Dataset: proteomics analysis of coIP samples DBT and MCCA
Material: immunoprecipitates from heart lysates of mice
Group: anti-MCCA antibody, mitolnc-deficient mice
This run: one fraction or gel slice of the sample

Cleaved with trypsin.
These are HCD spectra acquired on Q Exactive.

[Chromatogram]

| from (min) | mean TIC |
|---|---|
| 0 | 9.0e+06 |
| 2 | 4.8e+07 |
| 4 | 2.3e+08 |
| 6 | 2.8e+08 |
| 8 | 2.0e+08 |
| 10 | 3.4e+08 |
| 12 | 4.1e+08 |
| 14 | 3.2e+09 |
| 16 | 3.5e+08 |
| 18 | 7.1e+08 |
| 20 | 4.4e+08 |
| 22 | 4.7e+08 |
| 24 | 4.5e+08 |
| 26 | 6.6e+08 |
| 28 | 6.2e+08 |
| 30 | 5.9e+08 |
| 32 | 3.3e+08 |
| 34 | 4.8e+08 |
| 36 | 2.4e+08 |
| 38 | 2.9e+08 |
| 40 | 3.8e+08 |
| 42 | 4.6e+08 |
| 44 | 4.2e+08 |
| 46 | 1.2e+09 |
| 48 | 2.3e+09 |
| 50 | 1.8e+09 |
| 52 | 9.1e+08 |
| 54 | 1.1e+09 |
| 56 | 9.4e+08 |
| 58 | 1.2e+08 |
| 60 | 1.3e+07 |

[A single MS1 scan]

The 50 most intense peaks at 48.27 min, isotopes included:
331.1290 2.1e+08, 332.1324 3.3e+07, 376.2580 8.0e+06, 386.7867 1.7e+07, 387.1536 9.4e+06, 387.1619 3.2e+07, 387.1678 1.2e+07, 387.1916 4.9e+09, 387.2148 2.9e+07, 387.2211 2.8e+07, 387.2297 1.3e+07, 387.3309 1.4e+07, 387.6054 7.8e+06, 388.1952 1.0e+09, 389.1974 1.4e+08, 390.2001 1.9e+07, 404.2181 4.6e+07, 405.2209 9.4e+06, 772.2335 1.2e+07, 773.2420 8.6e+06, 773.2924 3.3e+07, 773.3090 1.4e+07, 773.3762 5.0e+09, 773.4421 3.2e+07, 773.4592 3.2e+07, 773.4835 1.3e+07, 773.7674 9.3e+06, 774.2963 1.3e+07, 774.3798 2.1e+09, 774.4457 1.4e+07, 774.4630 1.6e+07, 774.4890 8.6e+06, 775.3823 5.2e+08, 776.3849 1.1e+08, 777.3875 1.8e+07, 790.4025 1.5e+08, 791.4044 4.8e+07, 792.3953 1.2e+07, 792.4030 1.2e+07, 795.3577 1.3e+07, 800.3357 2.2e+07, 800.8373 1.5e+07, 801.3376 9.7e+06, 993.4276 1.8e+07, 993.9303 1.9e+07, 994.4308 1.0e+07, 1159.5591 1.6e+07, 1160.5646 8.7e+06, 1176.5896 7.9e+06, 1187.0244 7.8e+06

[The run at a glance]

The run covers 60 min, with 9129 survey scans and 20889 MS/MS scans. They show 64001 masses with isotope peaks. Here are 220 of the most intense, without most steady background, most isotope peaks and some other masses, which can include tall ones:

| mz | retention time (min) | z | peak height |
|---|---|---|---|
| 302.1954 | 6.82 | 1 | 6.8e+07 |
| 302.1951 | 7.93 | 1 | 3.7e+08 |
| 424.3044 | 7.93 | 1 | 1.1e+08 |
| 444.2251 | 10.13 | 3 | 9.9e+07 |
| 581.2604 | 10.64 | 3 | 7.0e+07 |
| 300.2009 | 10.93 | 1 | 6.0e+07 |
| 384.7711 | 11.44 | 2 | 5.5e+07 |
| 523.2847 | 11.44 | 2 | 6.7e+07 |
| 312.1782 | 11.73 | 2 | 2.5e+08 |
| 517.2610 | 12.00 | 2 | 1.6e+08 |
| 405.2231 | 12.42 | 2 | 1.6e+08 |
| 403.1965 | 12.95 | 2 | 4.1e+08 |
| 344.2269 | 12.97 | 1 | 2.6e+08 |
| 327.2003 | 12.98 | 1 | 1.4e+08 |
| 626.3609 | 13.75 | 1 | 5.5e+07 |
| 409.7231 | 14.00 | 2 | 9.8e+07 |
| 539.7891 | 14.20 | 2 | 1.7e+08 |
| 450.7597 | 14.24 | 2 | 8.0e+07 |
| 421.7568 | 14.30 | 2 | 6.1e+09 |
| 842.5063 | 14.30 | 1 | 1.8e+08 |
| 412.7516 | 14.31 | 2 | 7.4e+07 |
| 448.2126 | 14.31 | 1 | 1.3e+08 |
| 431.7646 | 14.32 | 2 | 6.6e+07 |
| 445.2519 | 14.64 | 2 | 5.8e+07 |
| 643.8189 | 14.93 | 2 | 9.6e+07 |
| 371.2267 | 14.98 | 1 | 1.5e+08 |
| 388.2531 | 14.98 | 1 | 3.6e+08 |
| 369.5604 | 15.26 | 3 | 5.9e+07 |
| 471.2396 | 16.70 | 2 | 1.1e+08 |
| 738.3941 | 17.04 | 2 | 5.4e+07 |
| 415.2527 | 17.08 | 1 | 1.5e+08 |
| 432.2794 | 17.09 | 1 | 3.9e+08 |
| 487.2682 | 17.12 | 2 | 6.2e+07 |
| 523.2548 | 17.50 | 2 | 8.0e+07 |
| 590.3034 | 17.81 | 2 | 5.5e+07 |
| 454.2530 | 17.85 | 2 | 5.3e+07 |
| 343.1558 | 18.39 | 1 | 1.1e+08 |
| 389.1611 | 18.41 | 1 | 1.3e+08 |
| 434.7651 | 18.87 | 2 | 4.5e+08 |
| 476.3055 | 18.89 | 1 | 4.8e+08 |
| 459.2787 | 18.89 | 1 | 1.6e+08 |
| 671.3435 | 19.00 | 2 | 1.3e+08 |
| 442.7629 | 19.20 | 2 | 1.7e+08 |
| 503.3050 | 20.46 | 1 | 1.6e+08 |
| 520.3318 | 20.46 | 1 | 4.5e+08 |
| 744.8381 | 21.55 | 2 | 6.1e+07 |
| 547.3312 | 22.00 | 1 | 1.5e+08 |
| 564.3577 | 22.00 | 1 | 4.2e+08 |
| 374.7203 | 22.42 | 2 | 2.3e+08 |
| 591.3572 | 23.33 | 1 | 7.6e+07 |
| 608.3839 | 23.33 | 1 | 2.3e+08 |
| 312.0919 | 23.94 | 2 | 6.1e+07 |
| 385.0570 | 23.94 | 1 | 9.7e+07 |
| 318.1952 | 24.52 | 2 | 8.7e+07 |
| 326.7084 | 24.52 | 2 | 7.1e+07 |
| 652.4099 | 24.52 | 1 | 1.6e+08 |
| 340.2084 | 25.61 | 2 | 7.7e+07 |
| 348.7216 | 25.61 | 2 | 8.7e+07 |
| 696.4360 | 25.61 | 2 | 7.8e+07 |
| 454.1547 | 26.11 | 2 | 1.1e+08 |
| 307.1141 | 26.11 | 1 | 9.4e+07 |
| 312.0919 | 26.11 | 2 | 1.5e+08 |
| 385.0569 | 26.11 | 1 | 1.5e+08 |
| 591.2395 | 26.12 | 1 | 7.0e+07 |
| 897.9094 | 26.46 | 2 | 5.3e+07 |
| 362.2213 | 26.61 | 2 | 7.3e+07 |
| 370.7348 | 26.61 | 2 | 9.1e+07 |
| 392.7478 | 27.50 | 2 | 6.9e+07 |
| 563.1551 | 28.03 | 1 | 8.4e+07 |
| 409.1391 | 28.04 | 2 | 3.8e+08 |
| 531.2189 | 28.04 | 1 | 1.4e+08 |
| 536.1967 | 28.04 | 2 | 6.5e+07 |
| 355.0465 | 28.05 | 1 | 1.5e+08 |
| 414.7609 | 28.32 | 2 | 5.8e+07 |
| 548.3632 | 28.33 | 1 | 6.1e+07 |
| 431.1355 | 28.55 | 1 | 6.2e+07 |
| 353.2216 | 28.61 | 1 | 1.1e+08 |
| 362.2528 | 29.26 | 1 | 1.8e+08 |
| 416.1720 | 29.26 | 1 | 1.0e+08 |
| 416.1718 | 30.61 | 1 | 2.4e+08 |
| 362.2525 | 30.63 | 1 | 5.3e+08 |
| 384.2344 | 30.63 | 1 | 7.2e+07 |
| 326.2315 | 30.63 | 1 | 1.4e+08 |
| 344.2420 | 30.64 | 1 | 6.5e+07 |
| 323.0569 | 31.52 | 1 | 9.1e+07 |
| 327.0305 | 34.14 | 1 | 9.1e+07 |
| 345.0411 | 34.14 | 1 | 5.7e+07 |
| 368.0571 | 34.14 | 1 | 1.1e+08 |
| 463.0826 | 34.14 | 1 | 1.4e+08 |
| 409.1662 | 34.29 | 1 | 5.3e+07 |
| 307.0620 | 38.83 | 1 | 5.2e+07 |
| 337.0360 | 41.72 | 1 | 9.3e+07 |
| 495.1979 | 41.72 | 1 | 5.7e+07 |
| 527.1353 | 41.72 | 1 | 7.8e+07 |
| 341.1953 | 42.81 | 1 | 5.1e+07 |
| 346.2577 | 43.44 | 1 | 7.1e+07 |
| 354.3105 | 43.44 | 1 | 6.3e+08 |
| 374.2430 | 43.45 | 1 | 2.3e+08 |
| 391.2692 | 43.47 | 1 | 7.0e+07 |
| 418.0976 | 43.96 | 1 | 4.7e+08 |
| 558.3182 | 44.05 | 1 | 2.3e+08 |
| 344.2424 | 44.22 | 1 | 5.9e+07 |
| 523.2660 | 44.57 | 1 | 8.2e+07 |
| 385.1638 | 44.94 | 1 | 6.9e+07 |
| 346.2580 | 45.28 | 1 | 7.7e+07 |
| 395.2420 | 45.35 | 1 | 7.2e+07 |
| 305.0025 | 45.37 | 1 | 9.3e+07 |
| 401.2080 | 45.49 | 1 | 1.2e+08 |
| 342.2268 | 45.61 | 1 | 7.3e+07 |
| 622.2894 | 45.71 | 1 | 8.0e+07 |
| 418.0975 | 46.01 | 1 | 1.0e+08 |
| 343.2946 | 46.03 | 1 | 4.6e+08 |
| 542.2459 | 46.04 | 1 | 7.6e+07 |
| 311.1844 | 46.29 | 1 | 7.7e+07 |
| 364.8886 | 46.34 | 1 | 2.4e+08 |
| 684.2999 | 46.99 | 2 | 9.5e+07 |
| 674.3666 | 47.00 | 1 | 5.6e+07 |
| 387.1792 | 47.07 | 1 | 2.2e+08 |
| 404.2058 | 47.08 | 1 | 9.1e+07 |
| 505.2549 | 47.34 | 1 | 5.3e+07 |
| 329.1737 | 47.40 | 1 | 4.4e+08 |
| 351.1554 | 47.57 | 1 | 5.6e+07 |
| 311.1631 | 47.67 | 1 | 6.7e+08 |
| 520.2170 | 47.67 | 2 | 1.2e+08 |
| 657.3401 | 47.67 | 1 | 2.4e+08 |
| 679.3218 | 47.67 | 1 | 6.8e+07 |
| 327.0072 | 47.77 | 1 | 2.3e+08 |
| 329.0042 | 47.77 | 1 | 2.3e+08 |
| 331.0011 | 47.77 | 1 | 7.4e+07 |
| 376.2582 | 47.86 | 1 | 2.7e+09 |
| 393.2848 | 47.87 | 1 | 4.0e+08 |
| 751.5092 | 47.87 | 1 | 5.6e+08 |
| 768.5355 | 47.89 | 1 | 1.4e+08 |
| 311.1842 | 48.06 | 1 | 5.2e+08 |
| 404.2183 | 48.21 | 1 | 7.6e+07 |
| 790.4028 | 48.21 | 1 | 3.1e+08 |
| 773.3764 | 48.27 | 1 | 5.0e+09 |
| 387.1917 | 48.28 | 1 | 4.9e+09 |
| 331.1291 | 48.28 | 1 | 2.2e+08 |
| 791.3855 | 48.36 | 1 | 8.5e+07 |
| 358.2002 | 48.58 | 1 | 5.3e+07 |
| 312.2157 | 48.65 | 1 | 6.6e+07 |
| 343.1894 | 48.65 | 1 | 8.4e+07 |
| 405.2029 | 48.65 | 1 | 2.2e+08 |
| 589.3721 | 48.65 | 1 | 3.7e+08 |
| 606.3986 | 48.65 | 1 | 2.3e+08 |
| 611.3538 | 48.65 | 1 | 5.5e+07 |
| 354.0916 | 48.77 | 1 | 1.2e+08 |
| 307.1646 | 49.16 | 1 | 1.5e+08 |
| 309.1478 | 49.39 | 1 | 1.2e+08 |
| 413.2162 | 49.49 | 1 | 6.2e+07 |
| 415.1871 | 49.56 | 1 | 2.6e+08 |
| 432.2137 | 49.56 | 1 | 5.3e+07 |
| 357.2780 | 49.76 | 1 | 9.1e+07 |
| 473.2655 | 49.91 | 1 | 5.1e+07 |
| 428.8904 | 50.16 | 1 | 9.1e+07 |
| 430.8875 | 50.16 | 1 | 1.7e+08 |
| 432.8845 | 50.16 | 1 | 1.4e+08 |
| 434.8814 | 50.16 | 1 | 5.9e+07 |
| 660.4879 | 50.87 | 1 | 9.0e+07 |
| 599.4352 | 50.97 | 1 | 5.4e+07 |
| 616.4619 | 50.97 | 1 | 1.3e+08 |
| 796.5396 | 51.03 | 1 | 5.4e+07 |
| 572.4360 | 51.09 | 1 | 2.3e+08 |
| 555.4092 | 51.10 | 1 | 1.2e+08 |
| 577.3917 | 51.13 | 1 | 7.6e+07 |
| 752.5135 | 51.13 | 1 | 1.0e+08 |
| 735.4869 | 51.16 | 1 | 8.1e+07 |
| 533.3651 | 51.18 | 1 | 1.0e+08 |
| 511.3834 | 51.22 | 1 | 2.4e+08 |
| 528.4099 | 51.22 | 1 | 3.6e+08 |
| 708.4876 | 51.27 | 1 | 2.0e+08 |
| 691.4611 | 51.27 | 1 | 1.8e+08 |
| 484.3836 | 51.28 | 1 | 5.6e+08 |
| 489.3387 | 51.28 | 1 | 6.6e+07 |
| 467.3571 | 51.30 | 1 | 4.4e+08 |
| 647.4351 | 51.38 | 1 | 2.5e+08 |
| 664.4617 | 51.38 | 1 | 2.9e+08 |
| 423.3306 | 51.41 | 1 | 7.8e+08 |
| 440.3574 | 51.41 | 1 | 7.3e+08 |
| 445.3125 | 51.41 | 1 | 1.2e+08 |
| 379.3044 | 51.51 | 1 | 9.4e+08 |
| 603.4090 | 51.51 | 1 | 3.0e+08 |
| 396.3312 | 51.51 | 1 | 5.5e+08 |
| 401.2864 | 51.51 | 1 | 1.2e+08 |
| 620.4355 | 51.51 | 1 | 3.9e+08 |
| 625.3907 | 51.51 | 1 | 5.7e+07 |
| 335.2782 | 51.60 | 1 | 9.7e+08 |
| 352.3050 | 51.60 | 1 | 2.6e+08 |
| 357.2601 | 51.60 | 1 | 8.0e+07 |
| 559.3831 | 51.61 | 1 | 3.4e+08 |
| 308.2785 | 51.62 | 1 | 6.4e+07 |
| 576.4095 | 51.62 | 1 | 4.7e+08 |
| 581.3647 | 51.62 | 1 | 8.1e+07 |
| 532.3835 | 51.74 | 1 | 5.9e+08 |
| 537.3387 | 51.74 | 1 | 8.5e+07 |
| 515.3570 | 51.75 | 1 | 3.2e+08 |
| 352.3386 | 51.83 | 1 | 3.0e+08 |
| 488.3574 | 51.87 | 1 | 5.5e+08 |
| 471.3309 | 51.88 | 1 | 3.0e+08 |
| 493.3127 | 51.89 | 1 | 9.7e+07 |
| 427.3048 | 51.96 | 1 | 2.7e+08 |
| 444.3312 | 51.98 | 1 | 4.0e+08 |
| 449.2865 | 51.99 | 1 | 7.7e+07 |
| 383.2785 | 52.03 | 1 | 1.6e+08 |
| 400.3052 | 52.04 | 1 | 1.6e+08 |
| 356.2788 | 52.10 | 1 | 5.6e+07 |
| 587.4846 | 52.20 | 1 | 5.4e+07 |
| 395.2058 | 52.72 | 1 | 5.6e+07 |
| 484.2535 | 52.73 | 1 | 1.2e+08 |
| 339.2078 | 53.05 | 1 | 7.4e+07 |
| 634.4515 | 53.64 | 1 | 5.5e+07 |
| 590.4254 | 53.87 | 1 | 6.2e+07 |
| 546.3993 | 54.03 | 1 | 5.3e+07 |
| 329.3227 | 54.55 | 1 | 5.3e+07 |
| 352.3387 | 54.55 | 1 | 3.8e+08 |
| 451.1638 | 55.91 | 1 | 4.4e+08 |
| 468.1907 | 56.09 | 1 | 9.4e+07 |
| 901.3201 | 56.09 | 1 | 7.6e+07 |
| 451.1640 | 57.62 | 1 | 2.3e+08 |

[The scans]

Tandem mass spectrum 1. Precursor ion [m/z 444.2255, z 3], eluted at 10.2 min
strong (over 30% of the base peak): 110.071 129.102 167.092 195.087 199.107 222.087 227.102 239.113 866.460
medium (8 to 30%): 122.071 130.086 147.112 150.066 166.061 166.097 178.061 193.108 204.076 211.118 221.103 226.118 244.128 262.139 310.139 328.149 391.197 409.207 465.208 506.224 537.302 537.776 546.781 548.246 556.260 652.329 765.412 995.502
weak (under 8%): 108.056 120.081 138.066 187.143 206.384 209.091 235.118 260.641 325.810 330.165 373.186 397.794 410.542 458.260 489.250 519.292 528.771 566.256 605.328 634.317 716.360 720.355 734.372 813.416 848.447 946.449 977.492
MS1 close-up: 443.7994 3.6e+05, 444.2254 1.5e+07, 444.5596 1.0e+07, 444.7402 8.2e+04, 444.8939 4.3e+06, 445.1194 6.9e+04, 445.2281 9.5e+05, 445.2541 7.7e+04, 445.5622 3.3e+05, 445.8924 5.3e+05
ID: THPETLDKFDK
Probability correct: 0.99
Alternatives: none in contention
Protein: Myoglobin (Mb, P04247)
Matched peaks:
m/z 110.071: imm(H)
m/z 120.081: imm(F)
m/z 129.102: y1-H2O+
m/z 130.086: y1-NH3+
m/z 147.112: y1+
m/z 199.107: PE-CO internal
m/z 209.091: PE-H2O internal
m/z 211.118: a2+
m/z 221.103: b2-H2O+
m/z 227.102: PE internal
m/z 235.118: HP internal
m/z 239.113: b2+
m/z 244.128: y2-H2O+
m/z 260.641: y4-NH3++
m/z 262.139: y2+
m/z 310.139: PET-H2O internal
m/z 328.149: PET internal
m/z 330.165: TLD internal
m/z 391.197: y3-H2O+
m/z 409.207: y3+
m/z 410.542: y10+++
m/z 458.260: TLDK internal
m/z 465.208: b4+
m/z 489.250: y8-H2O++
m/z 506.224: DKFD internal
m/z 519.292: y4-H2O+
m/z 537.302: y4+
m/z 537.776: y9-H2O++
m/z 546.781: y9++
m/z 548.246: b5-H2O+
m/z 556.260: PETLD internal
m/z 566.256: b5+
m/z 634.317: y5-H2O+
m/z 652.329: y5+
m/z 765.412: y6+
m/z 848.447: y7-H2O+
m/z 866.460: y7+
m/z 977.492: y8-H2O+
m/z 995.502: y8+

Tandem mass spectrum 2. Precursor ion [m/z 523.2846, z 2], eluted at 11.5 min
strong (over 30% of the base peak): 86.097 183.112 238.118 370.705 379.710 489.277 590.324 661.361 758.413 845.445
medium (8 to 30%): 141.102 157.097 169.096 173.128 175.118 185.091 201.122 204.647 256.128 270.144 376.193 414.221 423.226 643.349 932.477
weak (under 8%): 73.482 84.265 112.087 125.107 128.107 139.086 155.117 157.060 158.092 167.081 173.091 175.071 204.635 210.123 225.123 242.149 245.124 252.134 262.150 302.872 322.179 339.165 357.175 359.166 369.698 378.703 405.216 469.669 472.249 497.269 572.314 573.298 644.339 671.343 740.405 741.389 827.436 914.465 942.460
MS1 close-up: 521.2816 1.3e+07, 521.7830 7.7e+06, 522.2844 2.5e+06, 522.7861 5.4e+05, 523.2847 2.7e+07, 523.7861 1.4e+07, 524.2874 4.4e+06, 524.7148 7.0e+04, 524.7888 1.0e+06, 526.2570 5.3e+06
ID: LSSPATLNSR
Probability correct: 0.99
Alternatives: none in contention
Protein: Trypsin (P00761, Sus scrofa), a common contaminant
Matched peaks:
m/z 86.097: imm(L/I)
m/z 112.087: imm(R-NH3)
m/z 141.102: PA-CO internal
m/z 157.060: SS-H2O internal
m/z 157.097: SP-CO internal
m/z 158.092: y1-NH3+
m/z 167.081: SP-H2O internal
m/z 169.096: PA internal
m/z 173.091: AT internal
m/z 173.128: a2+
m/z 175.071: SS internal
m/z 175.118: y1+
m/z 183.112: b2-H2O+
m/z 185.091: SP internal
m/z 201.122: b2+
m/z 238.118: SPA-H2O internal
m/z 245.124: y2-NH3+
m/z 256.128: SPA internal
m/z 262.150: y2+
m/z 270.144: b3-H2O+
m/z 322.179: y6-H2O++
m/z 357.175: SPAT internal
m/z 359.166: y3-NH3+
m/z 370.705: y7-H2O++
m/z 376.193: y3+
m/z 379.710: y7++
m/z 414.221: y8-H2O++
m/z 423.226: y8++
m/z 472.249: y4-NH3+
m/z 489.277: y4+
m/z 497.269: PATLN internal
m/z 572.314: y5-H2O+
m/z 573.298: y5-NH3+
m/z 590.324: y5+
m/z 643.349: y6-H2O+
m/z 644.339: y6-NH3+
m/z 661.361: y6+
m/z 740.405: y7-H2O+
m/z 741.389: y7-NH3+
m/z 758.413: y7+
m/z 827.436: y8-H2O+
m/z 845.445: y8+
m/z 914.465: y9-H2O+
m/z 932.477: y9+

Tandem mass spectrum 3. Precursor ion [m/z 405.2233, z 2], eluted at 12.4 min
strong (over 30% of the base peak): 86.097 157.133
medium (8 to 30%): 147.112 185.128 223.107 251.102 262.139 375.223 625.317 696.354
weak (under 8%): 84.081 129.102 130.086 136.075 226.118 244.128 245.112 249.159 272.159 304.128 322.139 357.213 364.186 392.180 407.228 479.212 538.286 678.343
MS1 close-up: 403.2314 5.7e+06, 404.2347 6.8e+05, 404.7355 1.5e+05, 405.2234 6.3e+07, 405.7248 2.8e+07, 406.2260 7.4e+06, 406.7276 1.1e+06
ID: LASYLDK
Probability correct: 0.99
Alternatives: none in contention
Protein: Keratin, type I cytoskeletal 10 (KRT10, P13645, Homo sapiens) (or a close relative), a common contaminant
Matched peaks:
m/z 84.081: imm(K-NH3)
m/z 86.097: imm(L/I)
m/z 129.102: y1-H2O+
m/z 130.086: y1-NH3+
m/z 136.075: imm(Y)
m/z 147.112: y1+
m/z 157.133: a2+
m/z 185.128: b2+
m/z 223.107: SY-CO internal
m/z 244.128: y2-H2O+
m/z 245.112: y2-NH3+
m/z 251.102: SY internal
m/z 262.139: y2+
m/z 272.159: b3+
m/z 304.128: ASY-H2O internal
m/z 322.139: ASY internal
m/z 357.213: y3-H2O+
m/z 364.186: SYL internal
m/z 375.223: y3+
m/z 392.180: YLD internal
m/z 479.212: SYLD internal
m/z 538.286: y4+
m/z 625.317: y5+
m/z 678.343: y6-H2O+
m/z 696.354: y6+

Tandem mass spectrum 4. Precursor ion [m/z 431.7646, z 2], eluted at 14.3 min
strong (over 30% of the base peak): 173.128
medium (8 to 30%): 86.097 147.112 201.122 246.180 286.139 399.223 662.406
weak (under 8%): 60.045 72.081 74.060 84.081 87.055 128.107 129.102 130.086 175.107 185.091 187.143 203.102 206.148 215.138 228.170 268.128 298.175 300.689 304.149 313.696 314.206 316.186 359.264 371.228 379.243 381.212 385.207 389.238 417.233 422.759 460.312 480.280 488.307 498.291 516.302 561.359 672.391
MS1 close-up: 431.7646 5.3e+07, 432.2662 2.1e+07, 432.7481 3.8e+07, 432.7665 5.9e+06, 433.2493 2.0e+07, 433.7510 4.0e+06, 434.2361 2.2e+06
ID: TVTTLSIK
Probability correct: 0.98
Alternatives: none in contention
Protein: Titin (Ttn, A2ASS6)
Matched peaks:
m/z 60.045: imm(S)
m/z 72.081: imm(V)
m/z 74.060: a1+
m/z 84.081: imm(K-NH3)
m/z 86.097: imm(L/I)
m/z 129.102: y1-H2O+
m/z 130.086: y1-NH3+
m/z 147.112: y1+
m/z 173.128: a2+
m/z 175.107: TT-CO internal
m/z 185.091: TT-H2O internal
m/z 187.143: TL-CO internal
m/z 201.122: b2+
m/z 203.102: TT internal
m/z 215.138: TL internal
m/z 298.175: TTL-H2O internal
m/z 314.206: LSI internal
m/z 316.186: TTL internal
m/z 385.207: b4-H2O+
m/z 422.759: prec-H2O++
m/z 460.312: y4+
m/z 488.307: a5+
m/z 498.291: b5-H2O+
m/z 516.302: b5+
m/z 561.359: y5+
m/z 662.406: y6+

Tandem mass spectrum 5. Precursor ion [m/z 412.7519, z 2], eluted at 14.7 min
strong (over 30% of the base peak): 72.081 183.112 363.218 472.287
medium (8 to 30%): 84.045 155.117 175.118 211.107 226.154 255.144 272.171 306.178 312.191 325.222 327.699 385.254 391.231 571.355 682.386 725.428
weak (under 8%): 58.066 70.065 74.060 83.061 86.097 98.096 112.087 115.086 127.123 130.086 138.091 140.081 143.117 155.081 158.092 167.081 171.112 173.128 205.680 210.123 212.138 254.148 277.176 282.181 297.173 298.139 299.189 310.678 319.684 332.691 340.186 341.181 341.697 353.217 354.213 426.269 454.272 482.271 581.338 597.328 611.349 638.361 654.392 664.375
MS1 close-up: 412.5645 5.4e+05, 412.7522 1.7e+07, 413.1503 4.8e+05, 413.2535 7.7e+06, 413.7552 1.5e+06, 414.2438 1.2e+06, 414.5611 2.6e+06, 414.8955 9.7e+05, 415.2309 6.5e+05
ID: TVAPALPR
Probability correct: 0.90
Alternatives: none in contention
Protein: Endoplasmic reticulum junction formation protein lunapark (Lnpk, Q7TQ95)
Matched peaks:
m/z 70.065: imm(P)
m/z 72.081: imm(V)
m/z 74.060: a1+
m/z 86.097: imm(L/I)
m/z 112.087: imm(R-NH3)
m/z 158.092: y1-NH3+
m/z 173.128: a2+
m/z 175.118: y1+
m/z 183.112: b2-H2O+
m/z 254.148: b3-H2O+
m/z 255.144: y2-NH3+
m/z 272.171: y2+
m/z 277.176: y5++
m/z 282.181: PAL internal
m/z 353.217: APAL internal
m/z 385.254: y3+

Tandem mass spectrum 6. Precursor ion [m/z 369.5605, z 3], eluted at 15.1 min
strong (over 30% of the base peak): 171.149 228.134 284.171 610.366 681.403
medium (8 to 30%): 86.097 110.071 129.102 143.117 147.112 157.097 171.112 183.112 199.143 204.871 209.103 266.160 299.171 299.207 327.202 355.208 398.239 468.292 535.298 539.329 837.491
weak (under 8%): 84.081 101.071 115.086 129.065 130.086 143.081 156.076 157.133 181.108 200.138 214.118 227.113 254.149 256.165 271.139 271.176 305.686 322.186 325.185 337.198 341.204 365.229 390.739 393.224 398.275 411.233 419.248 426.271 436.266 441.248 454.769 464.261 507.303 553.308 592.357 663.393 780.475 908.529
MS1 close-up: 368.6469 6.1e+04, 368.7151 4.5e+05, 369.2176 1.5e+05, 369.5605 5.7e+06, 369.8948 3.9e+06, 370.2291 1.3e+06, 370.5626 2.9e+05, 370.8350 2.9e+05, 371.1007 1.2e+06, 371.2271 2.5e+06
ID: VVAGVAAALAHK
Probability correct: 0.99
Alternatives: none in contention
Protein: a variant or close relative of Hemoglobin subunit beta-1 (Hbb-b1, P02088)
Matched peaks:
m/z 84.081: imm(K-NH3)
m/z 86.097: imm(L/I)
m/z 101.071: AG-CO internal
m/z 110.071: imm(H)
m/z 115.086: AA-CO internal
m/z 129.065: AG internal
m/z 129.102: y1-H2O+
m/z 130.086: y1-NH3+
m/z 143.081: AA internal
m/z 143.117: VA-CO internal
m/z 147.112: y1+
m/z 157.097: GV internal
m/z 171.112: VA internal
m/z 171.149: a2+
m/z 181.108: AH-CO internal
m/z 199.143: b2+
m/z 209.103: AH internal
m/z 214.118: AAA internal
m/z 228.134: VAG internal
m/z 256.165: AAL internal
m/z 266.160: y2-H2O+
m/z 284.171: y2+
m/z 299.171: AGVA internal
m/z 299.207: a4+
m/z 305.686: y6++
m/z 322.186: LAH internal
m/z 327.202: b4+
m/z 337.198: y3-H2O+
m/z 341.204: y7++
m/z 355.208: y3+
m/z 390.739: y8++
m/z 393.224: ALAH internal
m/z 398.275: a5+
m/z 419.248: y9++
m/z 426.271: b5+
m/z 454.769: y10++
m/z 468.292: y4+
m/z 539.329: y5+
m/z 610.366: y6+
m/z 681.403: y7+
m/z 780.475: y8+
m/z 837.491: y9+
m/z 908.529: y10+

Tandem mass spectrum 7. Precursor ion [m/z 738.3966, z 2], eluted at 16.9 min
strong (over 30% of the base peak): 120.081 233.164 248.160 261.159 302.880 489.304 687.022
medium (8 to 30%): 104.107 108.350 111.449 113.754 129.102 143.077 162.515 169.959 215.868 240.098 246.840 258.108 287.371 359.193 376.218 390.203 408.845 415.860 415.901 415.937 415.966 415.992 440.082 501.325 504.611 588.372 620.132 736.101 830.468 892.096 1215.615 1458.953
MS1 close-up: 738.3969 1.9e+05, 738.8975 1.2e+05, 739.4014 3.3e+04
ID: FLEQQNQVLQTK
Probability correct: 0.99
Alternatives: none in contention
Protein: Keratin, type II cytoskeletal 1 (KRT1, P04264, Homo sapiens) (or a close relative), a common contaminant
Matched peaks:
m/z 120.081: imm(F)
m/z 129.102: y1-H2O+
m/z 233.164: a2+
m/z 240.098: EQ-H2O internal
m/z 248.160: y2+
m/z 258.108: EQ internal
m/z 261.159: b2+
m/z 359.193: y3-NH3+
m/z 376.218: y3+
m/z 390.203: b3+
m/z 489.304: y4+
m/z 588.372: y5+
m/z 830.468: y7+
m/z 1215.615: y10+

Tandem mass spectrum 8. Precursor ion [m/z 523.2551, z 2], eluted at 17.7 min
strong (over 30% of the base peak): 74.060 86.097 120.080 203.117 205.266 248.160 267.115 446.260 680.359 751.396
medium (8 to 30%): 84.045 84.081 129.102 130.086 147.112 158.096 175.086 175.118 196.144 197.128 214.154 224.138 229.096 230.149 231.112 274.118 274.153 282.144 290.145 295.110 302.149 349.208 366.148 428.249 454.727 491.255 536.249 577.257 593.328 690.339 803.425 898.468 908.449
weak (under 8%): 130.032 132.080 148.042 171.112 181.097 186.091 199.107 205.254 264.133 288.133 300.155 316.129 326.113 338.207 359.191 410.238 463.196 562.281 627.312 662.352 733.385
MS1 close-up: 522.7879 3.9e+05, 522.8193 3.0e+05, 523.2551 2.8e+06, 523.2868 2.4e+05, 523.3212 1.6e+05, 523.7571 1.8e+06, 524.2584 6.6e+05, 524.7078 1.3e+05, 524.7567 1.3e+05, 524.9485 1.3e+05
ID: M(ox)FASFPTTK
Probability correct: 0.99
Alternatives: none in contention
Protein: Hemoglobin subunit alpha (Hba, P01942) (or a close relative)
Matched peaks:
m/z 74.060: imm(T)
m/z 84.081: imm(K-NH3)
m/z 120.080: imm(F)
m/z 129.102: y1-H2O+
m/z 130.086: y1-NH3+
m/z 147.112: y1+
m/z 171.112: PT-CO internal
m/z 181.097: PT-H2O internal
m/z 199.107: PT internal
m/z 230.149: y2-H2O+
m/z 231.112: b2-CH4SO+
m/z 248.160: y2+
m/z 267.115: a2+
m/z 282.144: PTT-H2O internal
m/z 295.110: b2+
m/z 300.155: PTT internal
m/z 302.149: b3-CH4SO+
m/z 349.208: y3+
m/z 366.148: b3+
m/z 428.249: y4-H2O+
m/z 446.260: y4+
m/z 491.255: prec-CH4SO++
m/z 536.249: b5-CH4SO+
m/z 593.328: y5+
m/z 662.352: y6-H2O+
m/z 680.359: y6+
m/z 733.385: y7-H2O+
m/z 751.396: y7+
m/z 898.468: y8+

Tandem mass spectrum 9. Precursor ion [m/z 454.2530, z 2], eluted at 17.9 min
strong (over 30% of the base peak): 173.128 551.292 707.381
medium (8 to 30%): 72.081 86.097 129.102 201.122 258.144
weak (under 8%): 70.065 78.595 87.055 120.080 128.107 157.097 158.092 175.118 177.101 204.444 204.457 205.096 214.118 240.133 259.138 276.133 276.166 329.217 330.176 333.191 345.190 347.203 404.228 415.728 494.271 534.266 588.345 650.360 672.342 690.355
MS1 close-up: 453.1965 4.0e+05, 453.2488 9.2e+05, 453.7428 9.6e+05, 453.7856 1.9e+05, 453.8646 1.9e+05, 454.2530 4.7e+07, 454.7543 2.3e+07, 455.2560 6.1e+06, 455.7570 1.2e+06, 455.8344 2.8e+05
ID: SLGVGFATR
Probability correct: 0.99
Alternatives: none in contention
Protein: Fatty acid-binding protein, heart (Fabp3, P11404)
Matched peaks:
m/z 72.081: imm(V)
m/z 86.097: imm(L/I)
m/z 120.080: imm(F)
m/z 129.102: GV-CO internal
m/z 157.097: GV internal
m/z 158.092: y1-NH3+
m/z 173.128: a2+
m/z 175.118: y1+
m/z 177.101: GF-CO internal
m/z 201.122: b2+
m/z 205.096: GF internal
m/z 214.118: GVG internal
m/z 240.133: b3-H2O+
m/z 258.144: b3+
m/z 259.138: y2-NH3+
m/z 276.133: GFA internal
m/z 276.166: y2+
m/z 330.176: y3-NH3+
m/z 345.190: y7-H2O++
m/z 347.203: y3+
m/z 494.271: y4+
m/z 534.266: y5-NH3+
m/z 551.292: y5+
m/z 650.360: y6+
m/z 690.355: y7-NH3+
m/z 707.381: y7+

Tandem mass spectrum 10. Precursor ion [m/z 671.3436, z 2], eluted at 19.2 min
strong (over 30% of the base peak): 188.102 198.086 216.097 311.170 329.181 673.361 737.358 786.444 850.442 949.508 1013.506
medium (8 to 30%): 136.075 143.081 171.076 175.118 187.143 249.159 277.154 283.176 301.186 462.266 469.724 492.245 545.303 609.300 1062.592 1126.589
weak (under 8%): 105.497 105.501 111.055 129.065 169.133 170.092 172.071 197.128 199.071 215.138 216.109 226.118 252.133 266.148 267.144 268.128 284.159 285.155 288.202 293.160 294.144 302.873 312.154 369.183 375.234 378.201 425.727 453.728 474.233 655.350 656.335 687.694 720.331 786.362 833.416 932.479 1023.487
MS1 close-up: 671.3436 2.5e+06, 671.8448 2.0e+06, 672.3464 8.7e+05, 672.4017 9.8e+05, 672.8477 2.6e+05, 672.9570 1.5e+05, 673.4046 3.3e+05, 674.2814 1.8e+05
ID: NTLYLQM(ox)SSLR
Probability correct: 0.99
Alternatives: none in contention
Protein: Ig heavy chain V region 5-76 (P18529)
Matched peaks:
m/z 136.075: imm(Y)
m/z 175.118: y1+
m/z 187.143: TL-CO internal
m/z 188.102: a2+
m/z 197.128: TL-H2O internal
m/z 198.086: b2-H2O+
m/z 199.071: b2-NH3+
m/z 215.138: TL internal
m/z 216.097: b2+
m/z 249.159: LY-CO internal
m/z 277.154: LY internal
m/z 288.202: y2+
m/z 301.186: a3+
m/z 311.170: b3-H2O+
m/z 312.154: b3-NH3+
m/z 329.181: b3+
m/z 369.183: y6++
m/z 375.234: y3+
m/z 378.201: TLY internal
m/z 425.727: y7++
m/z 462.266: y4+
m/z 474.233: b4-H2O+
m/z 492.245: b4+
m/z 545.303: y5-CH4SO+
m/z 609.300: y5+
m/z 673.361: y6-CH4SO+
m/z 720.331: y6-NH3+
m/z 737.358: y6+
m/z 786.444: y7-CH4SO+
m/z 833.416: y7-NH3+
m/z 850.442: y7+
m/z 949.508: y8-CH4SO+
m/z 1013.506: y8+
m/z 1062.592: y9-CH4SO+
m/z 1126.589: y9+

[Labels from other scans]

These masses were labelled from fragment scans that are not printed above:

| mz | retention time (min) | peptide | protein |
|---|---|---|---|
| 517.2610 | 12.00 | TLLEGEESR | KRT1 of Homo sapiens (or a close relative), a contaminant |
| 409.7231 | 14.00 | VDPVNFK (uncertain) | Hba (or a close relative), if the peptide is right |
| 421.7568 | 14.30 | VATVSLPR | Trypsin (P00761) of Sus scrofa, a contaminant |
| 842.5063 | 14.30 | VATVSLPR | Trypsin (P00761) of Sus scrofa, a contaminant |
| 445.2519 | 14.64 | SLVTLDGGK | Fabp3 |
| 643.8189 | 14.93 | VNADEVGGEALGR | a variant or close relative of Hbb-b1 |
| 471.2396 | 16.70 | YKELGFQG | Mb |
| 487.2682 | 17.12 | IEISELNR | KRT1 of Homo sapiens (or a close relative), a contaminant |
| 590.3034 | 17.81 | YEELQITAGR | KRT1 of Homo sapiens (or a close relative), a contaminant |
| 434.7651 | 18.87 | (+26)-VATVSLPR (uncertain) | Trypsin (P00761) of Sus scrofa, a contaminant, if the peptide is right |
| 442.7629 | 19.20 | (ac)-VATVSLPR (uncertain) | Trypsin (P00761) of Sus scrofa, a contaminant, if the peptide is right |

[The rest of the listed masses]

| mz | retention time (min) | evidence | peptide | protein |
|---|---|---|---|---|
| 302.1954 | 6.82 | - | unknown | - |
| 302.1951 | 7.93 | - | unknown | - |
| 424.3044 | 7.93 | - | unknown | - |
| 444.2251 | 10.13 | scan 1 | THPETLDKFDK | Mb |
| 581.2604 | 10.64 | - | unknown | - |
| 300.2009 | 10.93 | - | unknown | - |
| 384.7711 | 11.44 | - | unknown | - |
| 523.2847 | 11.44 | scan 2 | LSSPATLNSR | Trypsin (P00761) of Sus scrofa, a contaminant |
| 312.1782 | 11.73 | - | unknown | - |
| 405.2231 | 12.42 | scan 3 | LASYLDK | KRT10 of Homo sapiens (or a close relative), a contaminant |
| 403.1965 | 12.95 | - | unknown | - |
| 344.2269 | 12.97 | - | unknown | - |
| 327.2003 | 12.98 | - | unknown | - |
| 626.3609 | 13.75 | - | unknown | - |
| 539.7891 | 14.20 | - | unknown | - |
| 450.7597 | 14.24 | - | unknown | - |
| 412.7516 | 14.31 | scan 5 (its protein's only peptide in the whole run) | TVAPALPR | Lnpk (rests on one peptide) |
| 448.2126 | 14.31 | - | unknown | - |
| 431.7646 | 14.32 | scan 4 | TVTTLSIK | Ttn |
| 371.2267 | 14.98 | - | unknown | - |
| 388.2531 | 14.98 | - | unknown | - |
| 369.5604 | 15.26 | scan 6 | VVAGVAAALAHK | a variant or close relative of Hbb-b1 |
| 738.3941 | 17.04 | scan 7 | FLEQQNQVLQTK | KRT1 of Homo sapiens (or a close relative), a contaminant |
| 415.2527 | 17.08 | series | likely a PEG-type polymer or detergent, in a series 44.026 Da apart in neutral mass | - |
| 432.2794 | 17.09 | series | likely a PEG-type polymer or detergent, in a series 44.026 Da apart in neutral mass | - |
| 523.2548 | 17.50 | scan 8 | M(ox)FASFPTTK | Hba (or a close relative) |
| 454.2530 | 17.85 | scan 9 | SLGVGFATR | Fabp3 |
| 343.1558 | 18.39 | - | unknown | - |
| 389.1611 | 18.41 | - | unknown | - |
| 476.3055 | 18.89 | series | likely a PEG-type polymer or detergent, in a series 44.026 Da apart in neutral mass | - |
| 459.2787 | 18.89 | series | likely a PEG-type polymer or detergent, in a series 44.026 Da apart in neutral mass | - |
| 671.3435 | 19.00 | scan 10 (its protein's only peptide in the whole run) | NTLYLQM(ox)SSLR | Ig heavy chain V region 5-76 (P18529) (rests on one peptide) |
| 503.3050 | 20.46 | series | likely a PEG-type polymer or detergent, in a series 44.026 Da apart in neutral mass | - |
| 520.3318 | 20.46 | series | likely a PEG-type polymer or detergent, in a series 44.026 Da apart in neutral mass | - |
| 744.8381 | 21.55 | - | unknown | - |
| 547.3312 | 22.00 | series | likely a PEG-type polymer or detergent, in a series 44.026 Da apart in neutral mass | - |
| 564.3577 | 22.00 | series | likely a PEG-type polymer or detergent, in a series 44.026 Da apart in neutral mass | - |
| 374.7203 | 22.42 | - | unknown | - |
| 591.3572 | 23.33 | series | likely a PEG-type polymer or detergent, in a series 44.026 Da apart in neutral mass | - |
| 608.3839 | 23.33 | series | likely a PEG-type polymer or detergent, in a series 44.026 Da apart in neutral mass | - |
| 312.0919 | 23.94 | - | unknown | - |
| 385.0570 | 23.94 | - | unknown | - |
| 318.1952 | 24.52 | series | likely a PEG-type polymer or detergent, in a series 44.026 Da apart in neutral mass | - |
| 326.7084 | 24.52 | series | likely a PEG-type polymer or detergent, in a series 44.026 Da apart in neutral mass | - |
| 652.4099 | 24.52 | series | likely a PEG-type polymer or detergent, in a series 44.026 Da apart in neutral mass | - |
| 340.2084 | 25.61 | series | likely a PEG-type polymer or detergent, in a series 44.026 Da apart in neutral mass | - |
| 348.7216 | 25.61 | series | likely a PEG-type polymer or detergent, in a series 44.026 Da apart in neutral mass | - |
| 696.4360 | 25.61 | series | likely a PEG-type polymer or detergent, in a series 44.026 Da apart in neutral mass | - |
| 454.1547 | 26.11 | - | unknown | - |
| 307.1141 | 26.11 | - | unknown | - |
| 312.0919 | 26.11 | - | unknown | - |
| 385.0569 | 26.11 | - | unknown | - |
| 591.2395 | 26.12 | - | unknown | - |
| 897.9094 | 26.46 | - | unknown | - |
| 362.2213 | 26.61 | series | likely a PEG-type polymer or detergent, in a series 44.026 Da apart in neutral mass | - |
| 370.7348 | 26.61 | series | likely a PEG-type polymer or detergent, in a series 44.026 Da apart in neutral mass | - |
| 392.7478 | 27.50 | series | likely a PEG-type polymer or detergent, in a series 44.026 Da apart in neutral mass | - |
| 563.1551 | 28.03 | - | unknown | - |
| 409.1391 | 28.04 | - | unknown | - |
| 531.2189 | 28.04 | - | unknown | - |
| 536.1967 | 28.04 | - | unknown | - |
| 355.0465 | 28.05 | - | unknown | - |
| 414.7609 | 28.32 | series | likely a PEG-type polymer or detergent, in a series 44.026 Da apart in neutral mass | - |
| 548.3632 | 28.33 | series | likely a PEG-type polymer or detergent, in a series 44.026 Da apart in neutral mass | - |
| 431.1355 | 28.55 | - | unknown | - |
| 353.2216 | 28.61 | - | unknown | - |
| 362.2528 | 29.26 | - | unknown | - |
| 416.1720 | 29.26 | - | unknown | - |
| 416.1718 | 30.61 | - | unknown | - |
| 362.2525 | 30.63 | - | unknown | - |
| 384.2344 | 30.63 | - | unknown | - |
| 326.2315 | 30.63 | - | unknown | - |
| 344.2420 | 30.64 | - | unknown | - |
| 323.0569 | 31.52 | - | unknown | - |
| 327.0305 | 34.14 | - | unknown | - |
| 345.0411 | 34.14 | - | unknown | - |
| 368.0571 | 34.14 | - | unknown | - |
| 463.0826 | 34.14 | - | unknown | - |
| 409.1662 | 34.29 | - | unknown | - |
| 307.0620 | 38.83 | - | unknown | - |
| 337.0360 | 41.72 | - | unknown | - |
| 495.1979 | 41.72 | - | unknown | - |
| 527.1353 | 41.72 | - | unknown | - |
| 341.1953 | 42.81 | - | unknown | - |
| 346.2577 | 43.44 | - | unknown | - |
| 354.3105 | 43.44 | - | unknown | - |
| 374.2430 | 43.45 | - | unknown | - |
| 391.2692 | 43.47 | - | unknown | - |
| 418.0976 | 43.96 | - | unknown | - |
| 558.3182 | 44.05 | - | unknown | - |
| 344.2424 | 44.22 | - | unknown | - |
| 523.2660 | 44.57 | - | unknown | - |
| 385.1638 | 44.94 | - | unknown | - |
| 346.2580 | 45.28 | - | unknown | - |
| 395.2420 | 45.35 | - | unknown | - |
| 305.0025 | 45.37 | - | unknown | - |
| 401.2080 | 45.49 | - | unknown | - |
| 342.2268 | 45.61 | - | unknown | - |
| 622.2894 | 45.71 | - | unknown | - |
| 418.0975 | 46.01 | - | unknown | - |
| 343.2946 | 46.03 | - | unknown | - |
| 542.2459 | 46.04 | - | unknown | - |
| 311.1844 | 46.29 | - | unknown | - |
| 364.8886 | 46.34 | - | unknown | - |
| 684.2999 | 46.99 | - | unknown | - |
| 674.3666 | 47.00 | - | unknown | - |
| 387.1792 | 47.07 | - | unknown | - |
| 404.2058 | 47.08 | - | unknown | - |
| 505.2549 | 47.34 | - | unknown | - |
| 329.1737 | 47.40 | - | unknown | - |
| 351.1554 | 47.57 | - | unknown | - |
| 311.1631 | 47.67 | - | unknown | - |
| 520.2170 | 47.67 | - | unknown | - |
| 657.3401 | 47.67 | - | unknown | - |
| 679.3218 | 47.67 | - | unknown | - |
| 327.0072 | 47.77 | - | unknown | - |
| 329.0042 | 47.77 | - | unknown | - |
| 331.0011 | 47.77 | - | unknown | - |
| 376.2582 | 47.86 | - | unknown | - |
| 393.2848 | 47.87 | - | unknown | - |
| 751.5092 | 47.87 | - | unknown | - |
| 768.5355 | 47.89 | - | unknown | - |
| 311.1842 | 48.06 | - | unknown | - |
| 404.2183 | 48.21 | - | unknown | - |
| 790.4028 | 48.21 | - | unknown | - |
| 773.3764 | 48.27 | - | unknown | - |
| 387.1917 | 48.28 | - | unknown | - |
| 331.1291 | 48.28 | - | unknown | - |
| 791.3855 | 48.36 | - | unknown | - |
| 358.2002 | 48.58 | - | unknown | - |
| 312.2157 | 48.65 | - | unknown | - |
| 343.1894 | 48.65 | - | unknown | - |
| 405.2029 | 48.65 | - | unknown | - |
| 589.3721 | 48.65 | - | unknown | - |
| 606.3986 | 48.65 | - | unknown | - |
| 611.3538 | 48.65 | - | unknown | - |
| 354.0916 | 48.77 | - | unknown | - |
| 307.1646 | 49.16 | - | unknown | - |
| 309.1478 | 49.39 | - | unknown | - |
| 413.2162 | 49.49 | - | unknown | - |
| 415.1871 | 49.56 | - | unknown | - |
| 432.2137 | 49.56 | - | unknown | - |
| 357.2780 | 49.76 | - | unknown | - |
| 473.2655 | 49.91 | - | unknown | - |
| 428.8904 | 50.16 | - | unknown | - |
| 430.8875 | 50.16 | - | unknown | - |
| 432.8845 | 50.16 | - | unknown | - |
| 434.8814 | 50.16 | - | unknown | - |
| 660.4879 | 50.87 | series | likely a PEG-type polymer or detergent, in a series 44.026 Da apart in neutral mass | - |
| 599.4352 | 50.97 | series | likely a PEG-type polymer or detergent, in a series 44.026 Da apart in neutral mass | - |
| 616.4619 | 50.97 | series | likely a PEG-type polymer or detergent, in a series 44.026 Da apart in neutral mass | - |
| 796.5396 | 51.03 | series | likely a PEG-type polymer or detergent, in a series 44.026 Da apart in neutral mass | - |
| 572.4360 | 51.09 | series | likely a PEG-type polymer or detergent, in a series 44.026 Da apart in neutral mass | - |
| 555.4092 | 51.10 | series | likely a PEG-type polymer or detergent, in a series 44.026 Da apart in neutral mass | - |
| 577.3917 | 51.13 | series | likely a PEG-type polymer or detergent, in a series 44.026 Da apart in neutral mass | - |
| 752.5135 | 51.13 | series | likely a PEG-type polymer or detergent, in a series 44.026 Da apart in neutral mass | - |
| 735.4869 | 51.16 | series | likely a PEG-type polymer or detergent, in a series 44.026 Da apart in neutral mass | - |
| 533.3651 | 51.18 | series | likely a PEG-type polymer or detergent, in a series 44.026 Da apart in neutral mass | - |
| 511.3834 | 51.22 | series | likely a PEG-type polymer or detergent, in a series 44.026 Da apart in neutral mass | - |
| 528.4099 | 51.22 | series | likely a PEG-type polymer or detergent, in a series 44.026 Da apart in neutral mass | - |
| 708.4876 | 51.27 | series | likely a PEG-type polymer or detergent, in a series 44.026 Da apart in neutral mass | - |
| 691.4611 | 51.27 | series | likely a PEG-type polymer or detergent, in a series 44.026 Da apart in neutral mass | - |
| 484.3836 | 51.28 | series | likely a PEG-type polymer or detergent, in a series 44.026 Da apart in neutral mass | - |
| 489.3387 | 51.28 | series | likely a PEG-type polymer or detergent, in a series 44.026 Da apart in neutral mass | - |
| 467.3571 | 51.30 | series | likely a PEG-type polymer or detergent, in a series 44.026 Da apart in neutral mass | - |
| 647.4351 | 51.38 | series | likely a PEG-type polymer or detergent, in a series 44.026 Da apart in neutral mass | - |
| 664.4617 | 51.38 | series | likely a PEG-type polymer or detergent, in a series 44.026 Da apart in neutral mass | - |
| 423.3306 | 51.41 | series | likely a PEG-type polymer or detergent, in a series 44.026 Da apart in neutral mass | - |
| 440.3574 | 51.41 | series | likely a PEG-type polymer or detergent, in a series 44.026 Da apart in neutral mass | - |
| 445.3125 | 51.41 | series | likely a PEG-type polymer or detergent, in a series 44.026 Da apart in neutral mass | - |
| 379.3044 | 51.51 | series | likely a PEG-type polymer or detergent, in a series 44.026 Da apart in neutral mass | - |
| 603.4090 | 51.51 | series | likely a PEG-type polymer or detergent, in a series 44.026 Da apart in neutral mass | - |
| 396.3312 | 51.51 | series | likely a PEG-type polymer or detergent, in a series 44.026 Da apart in neutral mass | - |
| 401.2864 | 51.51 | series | likely a PEG-type polymer or detergent, in a series 44.026 Da apart in neutral mass | - |
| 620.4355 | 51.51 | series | likely a PEG-type polymer or detergent, in a series 44.026 Da apart in neutral mass | - |
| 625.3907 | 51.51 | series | likely a PEG-type polymer or detergent, in a series 44.026 Da apart in neutral mass | - |
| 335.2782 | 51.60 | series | likely a PEG-type polymer or detergent, in a series 44.026 Da apart in neutral mass | - |
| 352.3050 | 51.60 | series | likely a PEG-type polymer or detergent, in a series 44.026 Da apart in neutral mass | - |
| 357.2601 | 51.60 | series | likely a PEG-type polymer or detergent, in a series 44.026 Da apart in neutral mass | - |
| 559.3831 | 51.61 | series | likely a PEG-type polymer or detergent, in a series 44.026 Da apart in neutral mass | - |
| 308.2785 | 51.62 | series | likely a PEG-type polymer or detergent, in a series 44.026 Da apart in neutral mass | - |
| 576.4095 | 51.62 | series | likely a PEG-type polymer or detergent, in a series 44.026 Da apart in neutral mass | - |
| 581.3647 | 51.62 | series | likely a PEG-type polymer or detergent, in a series 44.026 Da apart in neutral mass | - |
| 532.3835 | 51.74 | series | likely a PEG-type polymer or detergent, in a series 44.026 Da apart in neutral mass | - |
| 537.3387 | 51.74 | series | likely a PEG-type polymer or detergent, in a series 44.026 Da apart in neutral mass | - |
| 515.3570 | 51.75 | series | likely a PEG-type polymer or detergent, in a series 44.026 Da apart in neutral mass | - |
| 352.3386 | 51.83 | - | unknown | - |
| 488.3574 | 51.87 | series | likely a PEG-type polymer or detergent, in a series 44.026 Da apart in neutral mass | - |
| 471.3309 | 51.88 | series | likely a PEG-type polymer or detergent, in a series 44.026 Da apart in neutral mass | - |
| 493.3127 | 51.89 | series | likely a PEG-type polymer or detergent, in a series 44.026 Da apart in neutral mass | - |
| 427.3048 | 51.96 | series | likely a PEG-type polymer or detergent, in a series 44.026 Da apart in neutral mass | - |
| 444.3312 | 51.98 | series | likely a PEG-type polymer or detergent, in a series 44.026 Da apart in neutral mass | - |
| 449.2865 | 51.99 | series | likely a PEG-type polymer or detergent, in a series 44.026 Da apart in neutral mass | - |
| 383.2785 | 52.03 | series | likely a PEG-type polymer or detergent, in a series 44.026 Da apart in neutral mass | - |
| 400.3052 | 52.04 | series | likely a PEG-type polymer or detergent, in a series 44.026 Da apart in neutral mass | - |
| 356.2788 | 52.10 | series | likely a PEG-type polymer or detergent, in a series 44.026 Da apart in neutral mass | - |
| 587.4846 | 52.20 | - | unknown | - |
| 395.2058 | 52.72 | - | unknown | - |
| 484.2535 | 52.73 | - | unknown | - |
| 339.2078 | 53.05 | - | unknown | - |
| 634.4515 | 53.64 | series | likely a PEG-type polymer or detergent, in a series 44.026 Da apart in neutral mass | - |
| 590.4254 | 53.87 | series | likely a PEG-type polymer or detergent, in a series 44.026 Da apart in neutral mass | - |
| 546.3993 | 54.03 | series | likely a PEG-type polymer or detergent, in a series 44.026 Da apart in neutral mass | - |
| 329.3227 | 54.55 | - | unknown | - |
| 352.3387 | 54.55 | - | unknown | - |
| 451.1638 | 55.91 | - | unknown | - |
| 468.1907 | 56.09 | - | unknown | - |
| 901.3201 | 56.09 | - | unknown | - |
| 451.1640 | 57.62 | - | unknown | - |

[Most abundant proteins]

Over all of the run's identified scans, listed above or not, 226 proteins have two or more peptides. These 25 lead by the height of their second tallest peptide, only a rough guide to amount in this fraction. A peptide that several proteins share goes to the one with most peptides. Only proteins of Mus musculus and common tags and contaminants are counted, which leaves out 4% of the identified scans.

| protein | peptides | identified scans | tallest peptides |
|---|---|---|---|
| Keratin, type II cytoskeletal 1 (KRT1, P04264, Homo sapiens), a common contaminant | 47 | 146 | 1.6e+08 1.6e+08 7.7e+07 |
| Myoglobin (Mb, P04247) | 18 | 52 | 1.1e+08 9.9e+07 4.8e+07 |
| Hemoglobin subunit alpha (Hba, P01942) | 12 | 43 | 9.8e+07 8.0e+07 3.6e+07 |
| Trypsin (P00761, Sus scrofa), a common contaminant | 8 | 95 | 6.1e+09 6.7e+07 1.2e+07 |
| Hemoglobin subunit beta-1 (Hbb-b1, P02088) | 15 | 68 | 9.6e+07 5.9e+07 4.9e+07 |
| Fatty acid-binding protein, heart (Fabp3, P11404) | 9 | 13 | 5.8e+07 5.3e+07 1.5e+07 |
| Keratin, type I cytoskeletal 10 (KRT10, P13645, Homo sapiens), a common contaminant | 37 | 74 | 1.6e+08 5.1e+07 3.1e+07 |
| Myosin light polypeptide 6 (Myl6, Q60605) | 8 | 24 | 5.6e+07 4.1e+07 2.1e+07 |
| Keratin, type I cytoskeletal 9 (KRT9, P35527, Homo sapiens), a common contaminant | 35 | 89 | 2.8e+07 2.3e+07 1.8e+07 |
| Keratin, type II cytoskeletal 2 epidermal (KRT2, P35908, Homo sapiens), a common contaminant | 28 | 44 | 3.5e+07 2.2e+07 2.1e+07 |
| Ighg protein (Ighg, Q91Z05) | 3 | 5 | 2.0e+07 1.9e+07 4.8e+06 |
| Immunoglobulin G-binding protein G (spg, P06654, Streptococcus sp.), a common contaminant | 9 | 17 | 2.4e+07 1.7e+07 4.9e+06 |
| Mitochondrial pyruvate carrier 2 (Mpc2, Q9D023) | 9 | 23 | 2.6e+07 1.5e+07 1.2e+07 |
| Histone H3.3 (H3-3a, P84244) (or a close relative) | 3 | 5 | 1.9e+07 1.4e+07 9.4e+06 |
| Histone H4 (H4c1, P62806) | 4 | 10 | 1.3e+07 1.3e+07 7.0e+06 |
| Small ribosomal subunit protein uS15 (Rps13, P62301) | 8 | 13 | 2.8e+07 1.1e+07 5.8e+06 |
| ADP-ribosylation factor 1 (Arf1, P84078) (or a close relative) | 9 | 14 | 1.3e+07 1.0e+07 1.0e+07 |
| Histone H2A type 2-A (Hist2h2aa1, Q6GSS7) (or a close relative) | 4 | 7 | 1.7e+07 9.1e+06 1.8e+06 |
| Acyl-coenzyme A thioesterase 13 (Acot13, Q9CQR4) | 6 | 7 | 2.0e+07 8.8e+06 4.6e+06 |
| ADP/ATP translocase 1 (Slc25a4, P48962) | 19 | 26 | 1.6e+07 8.5e+06 7.3e+06 |
| ATP synthase F(1) complex subunit delta, mitochondrial (Atp5f1d, Q9D3D9) | 3 | 4 | 2.1e+07 8.5e+06 5.0e+05 |
| Myosin regulatory light chain 12B (Myl12b, Q3THE2) | 7 | 13 | 1.8e+07 8.4e+06 4.6e+06 |
| trypsin (Try10, Q792Z1) | 3 | 7 | 2.7e+07 7.9e+06 5.8e+06 |
| Small ribosomal subunit protein uS9 (Rps16, P14131) | 7 | 9 | 7.6e+06 6.9e+06 5.1e+06 |
| Small ribosomal subunit protein uS8 (Rps15a, P62245) | 7 | 7 | 1.3e+07 6.6e+06 4.9e+06 |